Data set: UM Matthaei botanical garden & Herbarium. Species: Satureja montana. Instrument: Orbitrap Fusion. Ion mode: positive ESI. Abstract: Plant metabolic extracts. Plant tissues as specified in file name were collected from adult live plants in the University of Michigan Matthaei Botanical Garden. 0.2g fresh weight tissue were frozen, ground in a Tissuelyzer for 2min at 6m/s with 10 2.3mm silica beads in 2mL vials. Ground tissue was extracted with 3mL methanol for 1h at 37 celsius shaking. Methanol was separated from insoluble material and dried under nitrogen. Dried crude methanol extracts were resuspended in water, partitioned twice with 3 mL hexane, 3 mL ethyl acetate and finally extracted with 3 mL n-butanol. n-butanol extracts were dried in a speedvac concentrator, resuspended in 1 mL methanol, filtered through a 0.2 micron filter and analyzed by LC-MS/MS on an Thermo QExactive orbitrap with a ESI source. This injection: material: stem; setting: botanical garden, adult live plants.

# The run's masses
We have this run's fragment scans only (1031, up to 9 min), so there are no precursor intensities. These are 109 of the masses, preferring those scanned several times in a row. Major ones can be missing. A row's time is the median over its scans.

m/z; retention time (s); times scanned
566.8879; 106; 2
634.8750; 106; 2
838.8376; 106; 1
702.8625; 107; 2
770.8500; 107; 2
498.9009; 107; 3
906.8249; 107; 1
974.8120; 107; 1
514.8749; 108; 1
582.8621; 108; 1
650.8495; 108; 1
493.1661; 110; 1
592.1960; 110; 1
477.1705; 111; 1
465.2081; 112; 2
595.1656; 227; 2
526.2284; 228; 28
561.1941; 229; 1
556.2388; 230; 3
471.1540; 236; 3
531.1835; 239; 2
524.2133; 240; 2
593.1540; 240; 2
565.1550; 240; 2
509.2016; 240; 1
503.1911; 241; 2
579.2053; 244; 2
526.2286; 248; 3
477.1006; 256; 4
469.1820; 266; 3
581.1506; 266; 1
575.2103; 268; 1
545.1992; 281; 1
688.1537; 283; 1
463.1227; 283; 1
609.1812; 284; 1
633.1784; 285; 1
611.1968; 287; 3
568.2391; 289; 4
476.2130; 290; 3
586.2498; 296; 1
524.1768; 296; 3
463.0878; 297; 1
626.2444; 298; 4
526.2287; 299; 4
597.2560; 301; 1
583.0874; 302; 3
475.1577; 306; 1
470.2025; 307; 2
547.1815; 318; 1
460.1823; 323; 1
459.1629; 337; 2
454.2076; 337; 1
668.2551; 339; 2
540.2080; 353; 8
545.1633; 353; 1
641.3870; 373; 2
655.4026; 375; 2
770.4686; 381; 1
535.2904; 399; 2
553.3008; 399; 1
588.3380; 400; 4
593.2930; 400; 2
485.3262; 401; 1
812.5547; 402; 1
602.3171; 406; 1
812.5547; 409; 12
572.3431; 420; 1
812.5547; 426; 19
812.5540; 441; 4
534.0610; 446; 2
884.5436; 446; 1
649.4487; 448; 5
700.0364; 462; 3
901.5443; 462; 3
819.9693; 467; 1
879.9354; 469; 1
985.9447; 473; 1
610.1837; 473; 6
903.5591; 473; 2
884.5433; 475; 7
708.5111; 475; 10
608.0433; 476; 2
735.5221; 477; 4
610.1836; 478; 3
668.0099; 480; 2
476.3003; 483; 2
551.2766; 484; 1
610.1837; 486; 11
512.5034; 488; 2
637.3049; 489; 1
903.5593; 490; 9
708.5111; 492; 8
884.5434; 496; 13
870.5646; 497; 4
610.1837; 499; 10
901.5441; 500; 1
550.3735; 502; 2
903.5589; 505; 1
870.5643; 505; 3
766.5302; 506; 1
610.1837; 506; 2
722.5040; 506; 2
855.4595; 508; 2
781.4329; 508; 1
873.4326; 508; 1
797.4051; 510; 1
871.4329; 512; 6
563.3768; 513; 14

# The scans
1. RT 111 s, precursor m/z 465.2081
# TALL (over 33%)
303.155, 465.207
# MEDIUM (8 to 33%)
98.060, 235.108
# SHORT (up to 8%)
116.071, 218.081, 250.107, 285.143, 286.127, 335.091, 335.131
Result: [M+H]+ of C19H32N2O11; a weak lead is COC1=C(NC(CCC(N)=O)COC2OC(CO)C(O)C(O)C2O)CC(O)(CO)CC1=O or something close to it.
Chance of each structure for C19H32N2O11 [M+H]+: COC1=C(NC(CCC(N)=O)COC2OC(CO)C(O)C(O)C2O)CC(O)(CO)CC1=O (0.38); COC1=C(NC(CCC(N)=O)COC2C(CO)OC(O)C(O)C2O)CC(O)(CO)CC1=O (0.18); COC1=C(NC(CO)CCC(N)=O)CC(CO)(OC2C(CO)OC(O)C(O)C2O)CC1=O (0.03); something else (0.41)
Peak formulas, by exact mass: 98.060: C5H8NO+; 116.071: C5H10NO2+; 235.108: C12H15N2O3+; 303.155: C13H23N2O6+ loss of C6H10O5; 335.131: C9H23N2O11+ loss of C10H10; 465.207: C19H33N2O11+ precursor

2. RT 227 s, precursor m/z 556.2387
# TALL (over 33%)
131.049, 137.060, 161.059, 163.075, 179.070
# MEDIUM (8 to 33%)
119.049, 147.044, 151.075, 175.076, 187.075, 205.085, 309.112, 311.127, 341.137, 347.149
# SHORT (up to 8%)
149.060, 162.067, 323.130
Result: [M+NH4]+ of C26H34O12; a weak lead is COc1cc(C(OC2OC(CO)C(O)C(O)C2O)C(CO)Oc2ccc(C=CCO)cc2OC)ccc1O or something close to it.
Peak formulas, by exact mass: 119.049: C8H7O+; 131.049: C9H7O+; 137.060: C8H9O2+; 147.044: C9H7O2+; 149.060: C9H9O2+; 151.075: C9H11O2+; 161.059: C10H9O2+; 163.075: C10H11O2+; 175.076: C11H11O2+; 179.070: C10H11O3+; 187.075: C12H11O2+; 205.085: C12H13O3+; 347.149: C19H23O6+

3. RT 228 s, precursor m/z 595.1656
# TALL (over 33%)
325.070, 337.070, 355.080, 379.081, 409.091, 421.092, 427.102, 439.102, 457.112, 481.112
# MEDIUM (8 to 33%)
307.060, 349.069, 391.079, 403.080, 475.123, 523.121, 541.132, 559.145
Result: C27H30O15, seen as [M+H]+. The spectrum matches Vicenin 2, O=c1cc(-c2ccc(O)cc2)oc2c(C3OC(CO)C(O)C(O)C3O)c(O)c(C3OC(CO)C(O)C(O)C3O)c(O)c12 (MSI level 2). Isomers are not excluded. Compound class: Phenylpropanoids and polyketides / Flavonoids.
Peak formulas, by exact mass: 307.060: C18H11O5+; 325.070: C18H13O6+; 337.070: C19H13O6+; 355.080: C19H15O7+; 427.102: C22H19O9+ loss of C5H12O6; 457.112: C23H21O10+ loss of C4H10O5; 481.112: C25H21O10+; 541.132: C27H25O12+ loss of 3 H2O; 559.145: C27H27O13+ loss of 2 H2O

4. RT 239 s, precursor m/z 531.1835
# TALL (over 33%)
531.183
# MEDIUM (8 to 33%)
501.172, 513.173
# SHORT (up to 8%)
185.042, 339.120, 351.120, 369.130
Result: [M+Na]+ of C25H32O11; a weak lead is Clemastanin A, COc1cc(C2Oc3c(OC4OC(CO)C(O)C(O)C4O)cc(CCCO)cc3C2CO)ccc1O or something close to it.
Chance of each structure for C25H32O11 [M+Na]+: Clemastanin A, COc1cc(C2Oc3c(OC4OC(CO)C(O)C(O)C4O)cc(CCCO)cc3C2CO)ccc1O (0.07); Massonianoside D, COc1cc(C2Oc3c(O)cc(CCCO)cc3C2CO)ccc1OC1OC(CO)C(O)C(O)C1O (0.05); something else (0.88)
Peak formulas, by exact mass: 185.042: C6H10NaO5+; 339.120: C18H20NaO5+ loss of C7H12O6; 351.120: C19H20NaO5+ loss of C6H12O6; 369.130: C19H22NaO6+ loss of C6H10O5; 501.172: C24H30NaO10+ loss of CH2O; 513.173: C25H30NaO10+ loss of H2O; 531.183: C25H32NaO11+ precursor

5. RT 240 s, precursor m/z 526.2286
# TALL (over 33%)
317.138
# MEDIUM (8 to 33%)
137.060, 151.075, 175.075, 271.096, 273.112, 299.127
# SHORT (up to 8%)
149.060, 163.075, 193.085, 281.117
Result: [M+NH4]+ of C25H32O11; a weak lead is 4,7'-Epoxy-3'-methoxy-4',5,9,9'-lignanetetrol 9'-glucoside, COc1cc(C2Oc3c(O)cc(CCCO)cc3C2COC2OC(CO)C(O)C(O)C2O)ccc1O or something close to it. Likely class: 2-arylbenzofuran flavonoids.
Chance of each structure for C25H32O11 [M+NH4]+: 4,7'-Epoxy-3'-methoxy-4',5,9,9'-lignanetetrol 9'-glucoside, COc1cc(C2Oc3c(O)cc(CCCO)cc3C2COC2OC(CO)C(O)C(O)C2O)ccc1O (0.28); Massonianoside D, COc1cc(C2Oc3c(O)cc(CCCO)cc3C2CO)ccc1OC1OC(CO)C(O)C(O)C1O (0.04); something else (0.68)
Peak formulas, by exact mass: 137.060: C8H9O2+; 151.075: C9H11O2+; 175.075: C11H11O2+; 271.096: C16H15O4+; 273.112: C16H17O4+; 299.127: C18H19O4+; 317.138: C18H21O5+

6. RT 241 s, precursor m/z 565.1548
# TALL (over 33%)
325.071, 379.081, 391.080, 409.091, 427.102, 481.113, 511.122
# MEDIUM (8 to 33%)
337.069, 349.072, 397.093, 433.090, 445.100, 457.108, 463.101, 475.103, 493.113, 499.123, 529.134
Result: Neutral formula C26H28O14 ([M+H]+); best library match Isoschaftoside, SMILES O=c1cc(-c2ccc(O)cc2)oc2c(C3OC(CO)C(O)C(O)C3O)c(O)c(C3OCC(O)C(O)C3O)c(O)c12. Could also be Schaftoside (O=c1cc(-c2ccc(O)cc2)oc2c(C3OCC(O)C(O)C3O)c(O)c(C3OC(CO)C(O)C(O)C3O)c(O)c12).
Peak formulas, by exact mass: 325.071: C18H13O6+; 337.069: C19H13O6+; 397.093: C21H17O8+ loss of C5H12O6; 427.102: C22H19O9+ loss of C4H10O5; 445.100: C18H21O13+ loss of C8H8O; 463.101: C25H19O9+; 475.103: C26H19O9+; 481.113: C25H21O10+; 493.113: C26H21O10+; 499.123: C25H23O11+; 511.122: C26H23O11+ loss of 3 H2O; 529.134: C26H25O12+ loss of 2 H2O

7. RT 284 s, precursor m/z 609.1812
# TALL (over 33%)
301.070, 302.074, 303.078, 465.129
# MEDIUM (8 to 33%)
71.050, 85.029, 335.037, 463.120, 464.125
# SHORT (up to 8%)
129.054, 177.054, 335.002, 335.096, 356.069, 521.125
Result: [M+H]+ of C28H32O15; a weak lead is Diosmin, COc1ccc(-c2cc(=O)c3c(O)cc(OC4OC(COC5OC(C)C(O)C(O)C5O)C(O)C(O)C4O)cc3o2)cc1O or something close to it. Likely class: Flavonoids.
Peak formulas, by exact mass: 71.050: C4H7O+; 85.029: C4H5O2+; 129.054: C6H9O3+; 177.054: C10H9O3+; 301.070: C16H13O6+

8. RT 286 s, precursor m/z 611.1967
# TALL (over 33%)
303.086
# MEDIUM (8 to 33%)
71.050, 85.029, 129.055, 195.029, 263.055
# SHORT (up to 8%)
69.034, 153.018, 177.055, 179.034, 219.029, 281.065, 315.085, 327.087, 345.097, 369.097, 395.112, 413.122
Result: [M+H]+, C28H34O15, COc1ccc(C2CC(=O)c3c(O)cc(OC4OC(CO)C(O)C(O)C4OC4OC(C)C(O)C(O)C4O)cc3O2)cc1O, Neohesperidin [level 2] Ambiguous: Hesperidin (COc1ccc(C2CC(=O)c3c(O)cc(OC4OC(COC5OC(C)C(O)C(O)C5O)C(O)C(O)C4O)cc3O2)cc1O) fits too. Compound class: Phenylpropanoids and polyketides / Flavonoids.
Peak formulas, by exact mass: 69.034: C4H5O+; 71.050: C4H7O+; 85.029: C4H5O2+; 129.055: C6H9O3+; 153.018: C7H5O4+; 177.055: C10H9O3+; 179.034: C9H7O4+; 195.029: C9H7O5+; 219.029: C11H7O5+; 263.055: C13H11O6+; 281.065: C13H13O7+; 303.086: C16H15O6+; 315.085: C17H15O6+; 327.087: C18H15O6+; 345.097: C18H17O7+; 369.097: C20H17O7+; 413.122: C22H21O8+ loss of C6H14O7

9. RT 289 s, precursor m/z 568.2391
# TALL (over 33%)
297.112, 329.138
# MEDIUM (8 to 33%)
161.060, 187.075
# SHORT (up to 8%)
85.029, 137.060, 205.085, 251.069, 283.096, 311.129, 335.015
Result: C27H38NO12+; most likely C27H34O12 as [M+NH4]+. No structure assigned.
Peak formulas, by exact mass: 85.029: C4H5O2+; 161.060: C10H9O2+; 187.075: C12H11O2+; 297.112: C18H17O4+; 311.129: C19H19O4+; 329.138: C19H21O5+

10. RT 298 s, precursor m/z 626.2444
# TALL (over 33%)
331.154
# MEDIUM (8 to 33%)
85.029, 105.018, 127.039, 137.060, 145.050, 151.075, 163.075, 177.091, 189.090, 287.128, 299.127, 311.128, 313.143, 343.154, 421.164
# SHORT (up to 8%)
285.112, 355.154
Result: C29H40NO14+; most likely C29H36O14 as [M+NH4]+. No structure assigned.
Chance of each structure for C29H36O14 [M+NH4]+: COc1cc(C2Oc3c(OC)cc(CCCO)cc3C2COC2OC(COC(=O)CC(=O)O)C(O)C(O)C2O)ccc1O (in silico) (0.21); something else (0.79)
Peak formulas, by exact mass: 85.029: C4H5O2+; 105.018: C3H5O4+; 127.039: C6H7O3+; 137.060: C8H9O2+; 145.050: C6H9O4+; 151.075: C9H11O2+; 163.075: C10H11O2+; 177.091: C11H13O2+; 189.090: C12H13O2+; 285.112: C17H17O4+; 287.128: C17H19O4+; 299.127: C18H19O4+; 311.128: C19H19O4+; 313.143: C19H21O4+; 331.154: C19H23O5+; 343.154: C20H23O5+; 355.154: C21H23O5+

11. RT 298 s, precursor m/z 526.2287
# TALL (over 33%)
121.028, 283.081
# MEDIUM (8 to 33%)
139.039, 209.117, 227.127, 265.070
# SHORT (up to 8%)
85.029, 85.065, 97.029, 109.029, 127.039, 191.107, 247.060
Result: C25H36NO11+; most likely C25H32O11 as [M+NH4]+. No structure assigned. Likely class: Fatty Acyls.
Chance of each structure for C25H32O11 [M+NH4]+: O=C(O)CC1CCC(=O)C1CC=CCCOC1OC(COC(=O)c2ccc(O)cc2)C(O)C(O)C1O (in silico) (0.19); something else (0.81)
Peak formulas, by exact mass: 85.065: C5H9O+; 121.028: C7H5O2+; 139.039: C7H7O3+; 209.117: C12H17O3+; 227.127: C12H19O4+; 265.070: C13H13O6+; 283.081: C13H15O7+

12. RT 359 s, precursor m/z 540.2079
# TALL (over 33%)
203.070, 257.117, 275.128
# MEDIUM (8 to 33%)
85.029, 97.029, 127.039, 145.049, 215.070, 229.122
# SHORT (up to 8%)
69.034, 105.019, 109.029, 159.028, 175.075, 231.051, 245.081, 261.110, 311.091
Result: C25H34NO12+; most likely C25H30O12 as [M+NH4]+. No structure assigned.
Chance of each structure for C25H30O12 [M+NH4]+: COc1ccc(C2=COC3CC(OC4OC(COC(=O)CC(=O)O)C(O)C(O)C4O)CCC3C2=O)cc1 (0.26); CCCC(=O)c1c(C)cc2cc(OC)cc(OC3OC(COC(=O)CC(=O)O)C(O)C(O)C3O)c2c1O (in silico) (0.10); something else (0.64)
Peak formulas, by exact mass: 85.029: C4H5O2+; 97.029: C5H5O2+; 105.019: C3H5O4+; 109.029: C6H5O2+; 127.039: C6H7O3+; 145.049: C6H9O4+; 175.075: C11H11O2+; 203.070: C12H11O3+; 215.070: C13H11O3+; 229.122: C15H17O2+; 231.051: C9H11O7+; 245.081: C14H13O4+; 257.117: C16H17O3+; 275.128: C16H19O4+

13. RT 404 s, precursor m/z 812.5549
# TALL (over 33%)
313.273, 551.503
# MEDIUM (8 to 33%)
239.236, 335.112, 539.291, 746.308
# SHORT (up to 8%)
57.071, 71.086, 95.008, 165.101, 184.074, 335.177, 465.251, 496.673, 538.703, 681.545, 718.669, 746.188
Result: Level 3: SQDG 16:0_16:0 | C41H78O12S | [M+NH4]+. The spectrum gives chain length, not branching or attachment site.
Peak formulas, by exact mass: 57.071: C4H9+; 71.086: C5H11+; 239.236: C16H31O+; 313.273: C19H37O3+; 335.112: C17H19O7+; 465.251: C22H41O8S+; 539.291: C25H47O10S+; 551.503: C35H67O4+

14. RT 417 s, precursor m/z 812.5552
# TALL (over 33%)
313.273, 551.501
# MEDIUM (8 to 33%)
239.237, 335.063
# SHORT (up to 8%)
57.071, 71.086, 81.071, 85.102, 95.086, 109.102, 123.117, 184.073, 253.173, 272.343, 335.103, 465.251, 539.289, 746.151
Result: The fragments point to sulfoquinovosyldiacylglycerol: SQDG 16:0_16:0, C41H78O12S, [M+NH4]+. Branching and the place of the chain on the backbone are not determined.
Peak formulas, by exact mass: 95.086: C7H11+; 109.102: C8H13+; 123.117: C9H15+; 239.237: C16H31O+; 313.273: C19H37O3+; 539.289: C25H47O10S+; 551.501: C35H67O4+

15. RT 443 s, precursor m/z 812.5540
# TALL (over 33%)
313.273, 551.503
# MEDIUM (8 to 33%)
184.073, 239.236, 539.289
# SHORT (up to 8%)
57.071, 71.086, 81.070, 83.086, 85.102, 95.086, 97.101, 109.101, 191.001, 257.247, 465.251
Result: [M+NH4]+ of SQDG 16:0_16:0, C41H78O12S (rule-based lipid annotation).
Peak formulas, by exact mass: 239.236: C16H31O+; 313.273: C19H37O3+; 539.289: C25H47O10S+; 551.503: C35H67O4+

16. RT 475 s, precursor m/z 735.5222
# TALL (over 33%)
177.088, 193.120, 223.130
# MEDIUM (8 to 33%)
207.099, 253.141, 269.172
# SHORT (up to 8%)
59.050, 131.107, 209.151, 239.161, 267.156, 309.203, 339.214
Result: C37H76NaO12+; most likely C37H76O12 as [M+Na]+. No structure assigned. Another ion of the same compound would help confirm this.
Peak formulas, by exact mass: 59.050: C3H7O+; 131.107: C7H15O2+; 239.161: C12H24NaO3+; 269.172: C13H26NaO4+

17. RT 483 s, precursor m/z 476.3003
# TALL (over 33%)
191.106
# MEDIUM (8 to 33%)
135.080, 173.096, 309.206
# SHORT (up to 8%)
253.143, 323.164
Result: Likely CCCCOCCOCC(O)COc1ccc(C(C)(C)c2ccc(OCC3CO3)cc2)cc1 (C27H38O6, [M+NH4]+).
Chance of each structure for C27H38O6 [M+NH4]+: CCCCOCCOCC(O)COc1ccc(C(C)(C)c2ccc(OCC3CO3)cc2)cc1 (0.78); something else (0.22)
Peak formulas, by exact mass: 135.080: C9H11O+; 173.096: C12H13O+; 191.106: C12H15O2+ from *C(C)(C)c1ccc(OCC2CO2)cc1; 309.206: C18H29O4+ from *C(C)(C)c1ccc(OCC(O)COCCOCCCC)cc1

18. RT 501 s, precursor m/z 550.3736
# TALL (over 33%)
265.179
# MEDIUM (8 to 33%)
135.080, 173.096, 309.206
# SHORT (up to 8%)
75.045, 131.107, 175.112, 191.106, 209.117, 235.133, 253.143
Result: Tentatively CCCCOCCOCC(O)COc1ccc(C(C)(C)c2ccc(OCC(O)COCCCC)cc2)cc1 (C31H48O7, [M+NH4]+). Likely class: Benzene and substituted derivatives.
Chance of each structure for C31H48O7 [M+NH4]+: CCCCOCCOCC(O)COc1ccc(C(C)(C)c2ccc(OCC(O)COCCCC)cc2)cc1 (0.65); CC(C)COCCOCC(O)COc1ccc(C(C)(C)c2ccc(OCC(O)COCC(C)C)cc2)cc1 (in silico) (0.03); something else (0.32)
Peak formulas, by exact mass: 131.107: C7H15O2+; 135.080: C9H11O+; 173.096: C12H13O+; 253.143: C14H21O4+; 265.179: C16H25O3+; 309.206: C18H29O4+

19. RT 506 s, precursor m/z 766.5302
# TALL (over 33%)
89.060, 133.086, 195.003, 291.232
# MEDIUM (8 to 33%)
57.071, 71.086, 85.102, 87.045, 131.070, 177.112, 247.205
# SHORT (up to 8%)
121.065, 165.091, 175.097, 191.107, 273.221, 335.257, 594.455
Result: [M+NH4]+ of C39H72O13; a weak lead is CCCCCCCCCc1ccc(OCCOCCOCCOCCOCCOCCOCCOCCOCCOCCOCCOCCO)cc1 or something close to it.
Chance of each structure for C39H72O13 [M+NH4]+: CCCCCCCCCc1ccc(OCCOCCOCCOCCOCCOCCOCCOCCOCCOCCOCCOCCO)cc1 (0.33); CCCCCCC(C)(C)c1ccc(OCCOCCOCCOCCOCCOCCOCCOCCOCCOCCOCCOCCO)cc1 (0.04); something else (0.63)
Peak formulas, by exact mass: 57.071: C4H9+; 71.086: C5H11+; 85.102: C6H13+; 87.045: C4H7O2+; 89.060: C4H9O2+; 121.065: C8H9O+; 131.070: C6H11O3+; 133.086: C6H13O3+; 165.091: C10H13O2+; 175.097: C8H15O4+; 177.112: C8H17O4+; 191.107: C12H15O2+; 247.205: C17H27O+; 273.221: C19H29O+; 291.232: C19H31O2+; 335.257: C21H35O3+; 594.455: C31H64NO9+ loss of C8H12O4

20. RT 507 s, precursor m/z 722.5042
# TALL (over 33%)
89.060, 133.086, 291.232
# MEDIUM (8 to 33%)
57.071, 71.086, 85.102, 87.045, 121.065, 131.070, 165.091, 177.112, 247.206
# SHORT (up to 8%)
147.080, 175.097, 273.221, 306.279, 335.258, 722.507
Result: [M+NH4]+ of C37H68O12; a weak lead is CCCCCCCCCc1ccc(OCCOCCOCCOCCOCCOCCOCCOCCOCCOCCOCCO)cc1 or something close to it. Likely class: Phenol ethers.
Chance of each structure for C37H68O12 [M+NH4]+: CCCCCCCCCc1ccc(OCCOCCOCCOCCOCCOCCOCCOCCOCCOCCOCCO)cc1 (0.37); CCCCCCC(C)(C)c1ccc(OCCOCCOCCOCCOCCOCCOCCOCCOCCOCCOCCO)cc1 (0.11); CCC(C)CCC(CC)c1ccc(OCCOCCOCCOCCOCCOCCOCCOCCOCCOCCOCCO)cc1 (0.06); something else (0.46)
Peak formulas, by exact mass: 57.071: C4H9+; 71.086: C5H11+; 85.102: C6H13+; 87.045: C4H7O2+; 89.060: C4H9O2+; 121.065: C8H9O+; 131.070: C6H11O3+; 133.086: C6H13O3+; 147.080: C10H11O+; 165.091: C10H13O2+; 175.097: C8H15O4+; 177.112: C8H17O4+; 247.206: C17H27O+; 273.221: C19H29O+; 291.232: C19H31O2+; 306.279: C20H36NO+; 335.258: C21H35O3+; 722.507: C37H72NO12+ precursor

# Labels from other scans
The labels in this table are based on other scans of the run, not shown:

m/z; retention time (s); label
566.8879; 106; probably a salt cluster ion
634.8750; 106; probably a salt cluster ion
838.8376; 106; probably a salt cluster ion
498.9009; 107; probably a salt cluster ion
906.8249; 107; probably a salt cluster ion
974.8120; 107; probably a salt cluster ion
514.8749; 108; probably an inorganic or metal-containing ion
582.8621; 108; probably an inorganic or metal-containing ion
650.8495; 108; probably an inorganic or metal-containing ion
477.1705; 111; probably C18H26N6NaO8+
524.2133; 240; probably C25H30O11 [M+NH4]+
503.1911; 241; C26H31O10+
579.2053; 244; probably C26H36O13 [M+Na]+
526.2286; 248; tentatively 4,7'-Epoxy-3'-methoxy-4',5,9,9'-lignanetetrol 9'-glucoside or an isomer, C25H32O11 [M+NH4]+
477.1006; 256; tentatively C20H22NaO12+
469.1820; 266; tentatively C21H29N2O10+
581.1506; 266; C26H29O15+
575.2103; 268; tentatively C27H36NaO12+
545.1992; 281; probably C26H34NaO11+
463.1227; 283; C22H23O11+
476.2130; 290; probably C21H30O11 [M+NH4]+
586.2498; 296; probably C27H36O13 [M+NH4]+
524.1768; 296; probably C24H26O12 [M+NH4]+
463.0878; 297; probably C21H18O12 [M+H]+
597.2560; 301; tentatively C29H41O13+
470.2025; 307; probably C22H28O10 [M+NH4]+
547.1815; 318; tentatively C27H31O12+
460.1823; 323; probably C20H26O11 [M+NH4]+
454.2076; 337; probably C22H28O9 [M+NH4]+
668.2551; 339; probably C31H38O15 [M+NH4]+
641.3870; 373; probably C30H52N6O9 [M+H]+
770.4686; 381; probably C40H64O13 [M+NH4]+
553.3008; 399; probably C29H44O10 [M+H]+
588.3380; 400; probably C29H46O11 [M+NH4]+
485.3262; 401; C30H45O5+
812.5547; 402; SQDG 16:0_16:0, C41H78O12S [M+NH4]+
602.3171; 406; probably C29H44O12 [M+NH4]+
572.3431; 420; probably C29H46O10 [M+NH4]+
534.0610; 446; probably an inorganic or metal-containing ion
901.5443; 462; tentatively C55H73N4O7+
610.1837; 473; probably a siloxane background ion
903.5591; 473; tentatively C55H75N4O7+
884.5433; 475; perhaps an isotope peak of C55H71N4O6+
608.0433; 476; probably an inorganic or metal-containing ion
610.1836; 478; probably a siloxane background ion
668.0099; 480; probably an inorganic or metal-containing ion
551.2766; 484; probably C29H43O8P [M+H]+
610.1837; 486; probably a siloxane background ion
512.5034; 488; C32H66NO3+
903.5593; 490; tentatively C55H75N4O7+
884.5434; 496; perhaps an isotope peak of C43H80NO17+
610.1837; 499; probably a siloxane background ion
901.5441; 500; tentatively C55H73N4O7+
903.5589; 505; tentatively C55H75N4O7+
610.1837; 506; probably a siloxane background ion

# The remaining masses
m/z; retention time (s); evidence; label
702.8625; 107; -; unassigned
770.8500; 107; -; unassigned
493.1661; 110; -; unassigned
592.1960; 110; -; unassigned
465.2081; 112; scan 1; tentatively COC1=C(NC(CCC(N)=O)COC2OC(CO)C(O)C(O)C2O)CC(O)(CO)CC1=O or an isomer, C19H32N2O11 [M+H]+
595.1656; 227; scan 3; putatively Vicenin 2, C27H30O15 [M+H]+
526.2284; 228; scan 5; tentatively 4,7'-Epoxy-3'-methoxy-4',5,9,9'-lignanetetrol 9'-glucoside or an isomer, C25H32O11 [M+NH4]+
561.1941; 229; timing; probably [M+Na]+ of the molecule that gives 556.2388 (C26H34O12)
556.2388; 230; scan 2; tentatively COc1cc(C(OC2OC(CO)C(O)C(O)C2O)C(CO)Oc2ccc(C=CCO)cc2OC)ccc1O or an isomer, C26H34O12 [M+NH4]+
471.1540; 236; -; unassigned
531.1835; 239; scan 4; tentatively Clemastanin A or an isomer, C25H32O11 [M+Na]+
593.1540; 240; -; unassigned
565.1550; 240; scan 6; putatively Isoschaftoside or an isomer, C26H28O14 [M+H]+
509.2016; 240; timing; probably [M+H]+ of the molecule that gives 531.1835 (tentatively Clemastanin A or an isomer)
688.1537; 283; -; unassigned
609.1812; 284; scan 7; tentatively Diosmin or an isomer, C28H32O15 [M+H]+
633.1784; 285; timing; probably [M+Na]+ of the molecule that gives 611.1968 (putatively Neohesperidin or an isomer)
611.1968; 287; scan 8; putatively Neohesperidin or an isomer, C28H34O15 [M+H]+
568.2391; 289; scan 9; probably C27H34O12 [M+NH4]+
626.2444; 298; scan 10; probably C29H36O14 [M+NH4]+
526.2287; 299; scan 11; probably C25H32O11 [M+NH4]+
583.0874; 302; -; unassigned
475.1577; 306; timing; probably [M+Na]+ of the molecule that gives 470.2025 (C22H28O10)
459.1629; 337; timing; probably [M+Na]+ of the molecule that gives 454.2076 (C22H28O9)
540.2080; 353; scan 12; probably C25H30O12 [M+NH4]+
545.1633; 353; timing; probably [M+Na]+ of the molecule that gives 540.2080 (C25H30O12)
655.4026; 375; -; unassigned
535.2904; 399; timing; probably [M+H-H2O]+ of the molecule that gives 553.3008 (C29H44O10)
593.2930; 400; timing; probably [M+Na]+ of the molecule that gives 588.3380 (C29H46O11)
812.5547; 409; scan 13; SQDG 16:0_16:0, C41H78O12S [M+NH4]+
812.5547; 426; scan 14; SQDG 16:0_16:0, C41H78O12S [M+NH4]+
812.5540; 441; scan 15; SQDG 16:0_16:0, C41H78O12S [M+NH4]+
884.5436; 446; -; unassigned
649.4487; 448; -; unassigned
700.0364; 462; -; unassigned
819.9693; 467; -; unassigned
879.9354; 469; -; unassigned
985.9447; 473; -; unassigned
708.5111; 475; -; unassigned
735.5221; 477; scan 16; probably C37H76O12 [M+Na]+
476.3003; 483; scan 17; likely CCCCOCCOCC(O)COc1ccc(C(C)(C)c2ccc(OCC3CO3)cc2)cc1, C27H38O6 [M+NH4]+, usually a lab contaminant
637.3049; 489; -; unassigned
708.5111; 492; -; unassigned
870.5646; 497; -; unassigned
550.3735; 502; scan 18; tentatively CCCCOCCOCC(O)COc1ccc(C(C)(C)c2ccc(OCC(O)COCCCC)cc2)cc1, C31H48O7 [M+NH4]+, usually a lab contaminant
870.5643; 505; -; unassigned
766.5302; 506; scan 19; tentatively CCCCCCCCCc1ccc(OCCOCCOCCOCCOCCOCCOCCOCCOCCOCCOCCOCCO)cc1 or an isomer, C39H72O13 [M+NH4]+, usually a lab contaminant
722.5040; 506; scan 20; tentatively CCCCCCCCCc1ccc(OCCOCCOCCOCCOCCOCCOCCOCCOCCOCCOCCO)cc1 or an isomer, C37H68O12 [M+NH4]+, usually a lab contaminant
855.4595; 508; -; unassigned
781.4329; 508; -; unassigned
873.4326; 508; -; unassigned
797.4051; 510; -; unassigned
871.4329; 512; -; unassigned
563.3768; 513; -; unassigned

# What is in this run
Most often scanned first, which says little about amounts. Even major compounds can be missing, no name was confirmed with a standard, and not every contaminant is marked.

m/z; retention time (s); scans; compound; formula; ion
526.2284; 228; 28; tentatively 4,7'-Epoxy-3'-methoxy-4',5,9,9'-lignanetetrol 9'-glucoside or an isomer; C25H32O11; [M+NH4]+
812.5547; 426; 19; SQDG 16:0_16:0; C41H78O12S; [M+NH4]+
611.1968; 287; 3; putatively Neohesperidin or an isomer; C28H34O15; [M+H]+
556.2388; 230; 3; tentatively COc1cc(C(OC2OC(CO)C(O)C(O)C2O)C(CO)Oc2ccc(C=CCO)cc2OC)ccc1O or an isomer; C26H34O12; [M+NH4]+
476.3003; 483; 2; likely CCCCOCCOCC(O)COc1ccc(C(C)(C)c2ccc(OCC3CO3)cc2)cc1, usually a lab contaminant; C27H38O6; [M+NH4]+
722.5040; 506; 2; tentatively CCCCCCCCCc1ccc(OCCOCCOCCOCCOCCOCCOCCOCCOCCOCCOCCO)cc1 or an isomer, usually a lab contaminant; C37H68O12; [M+NH4]+
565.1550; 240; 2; putatively Isoschaftoside or an isomer; C26H28O14; [M+H]+
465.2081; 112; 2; tentatively COC1=C(NC(CCC(N)=O)COC2OC(CO)C(O)C(O)C2O)CC(O)(CO)CC1=O or an isomer; C19H32N2O11; [M+H]+
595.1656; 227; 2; putatively Vicenin 2; C27H30O15; [M+H]+
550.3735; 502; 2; tentatively CCCCOCCOCC(O)COc1ccc(C(C)(C)c2ccc(OCC(O)COCCCC)cc2)cc1, usually a lab contaminant; C31H48O7; [M+NH4]+
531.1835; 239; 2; tentatively Clemastanin A or an isomer; C25H32O11; [M+Na]+
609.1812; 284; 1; tentatively Diosmin or an isomer; C28H32O15; [M+H]+
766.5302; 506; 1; tentatively CCCCCCCCCc1ccc(OCCOCCOCCOCCOCCOCCOCCOCCOCCOCCOCCOCCO)cc1 or an isomer, usually a lab contaminant; C39H72O13; [M+NH4]+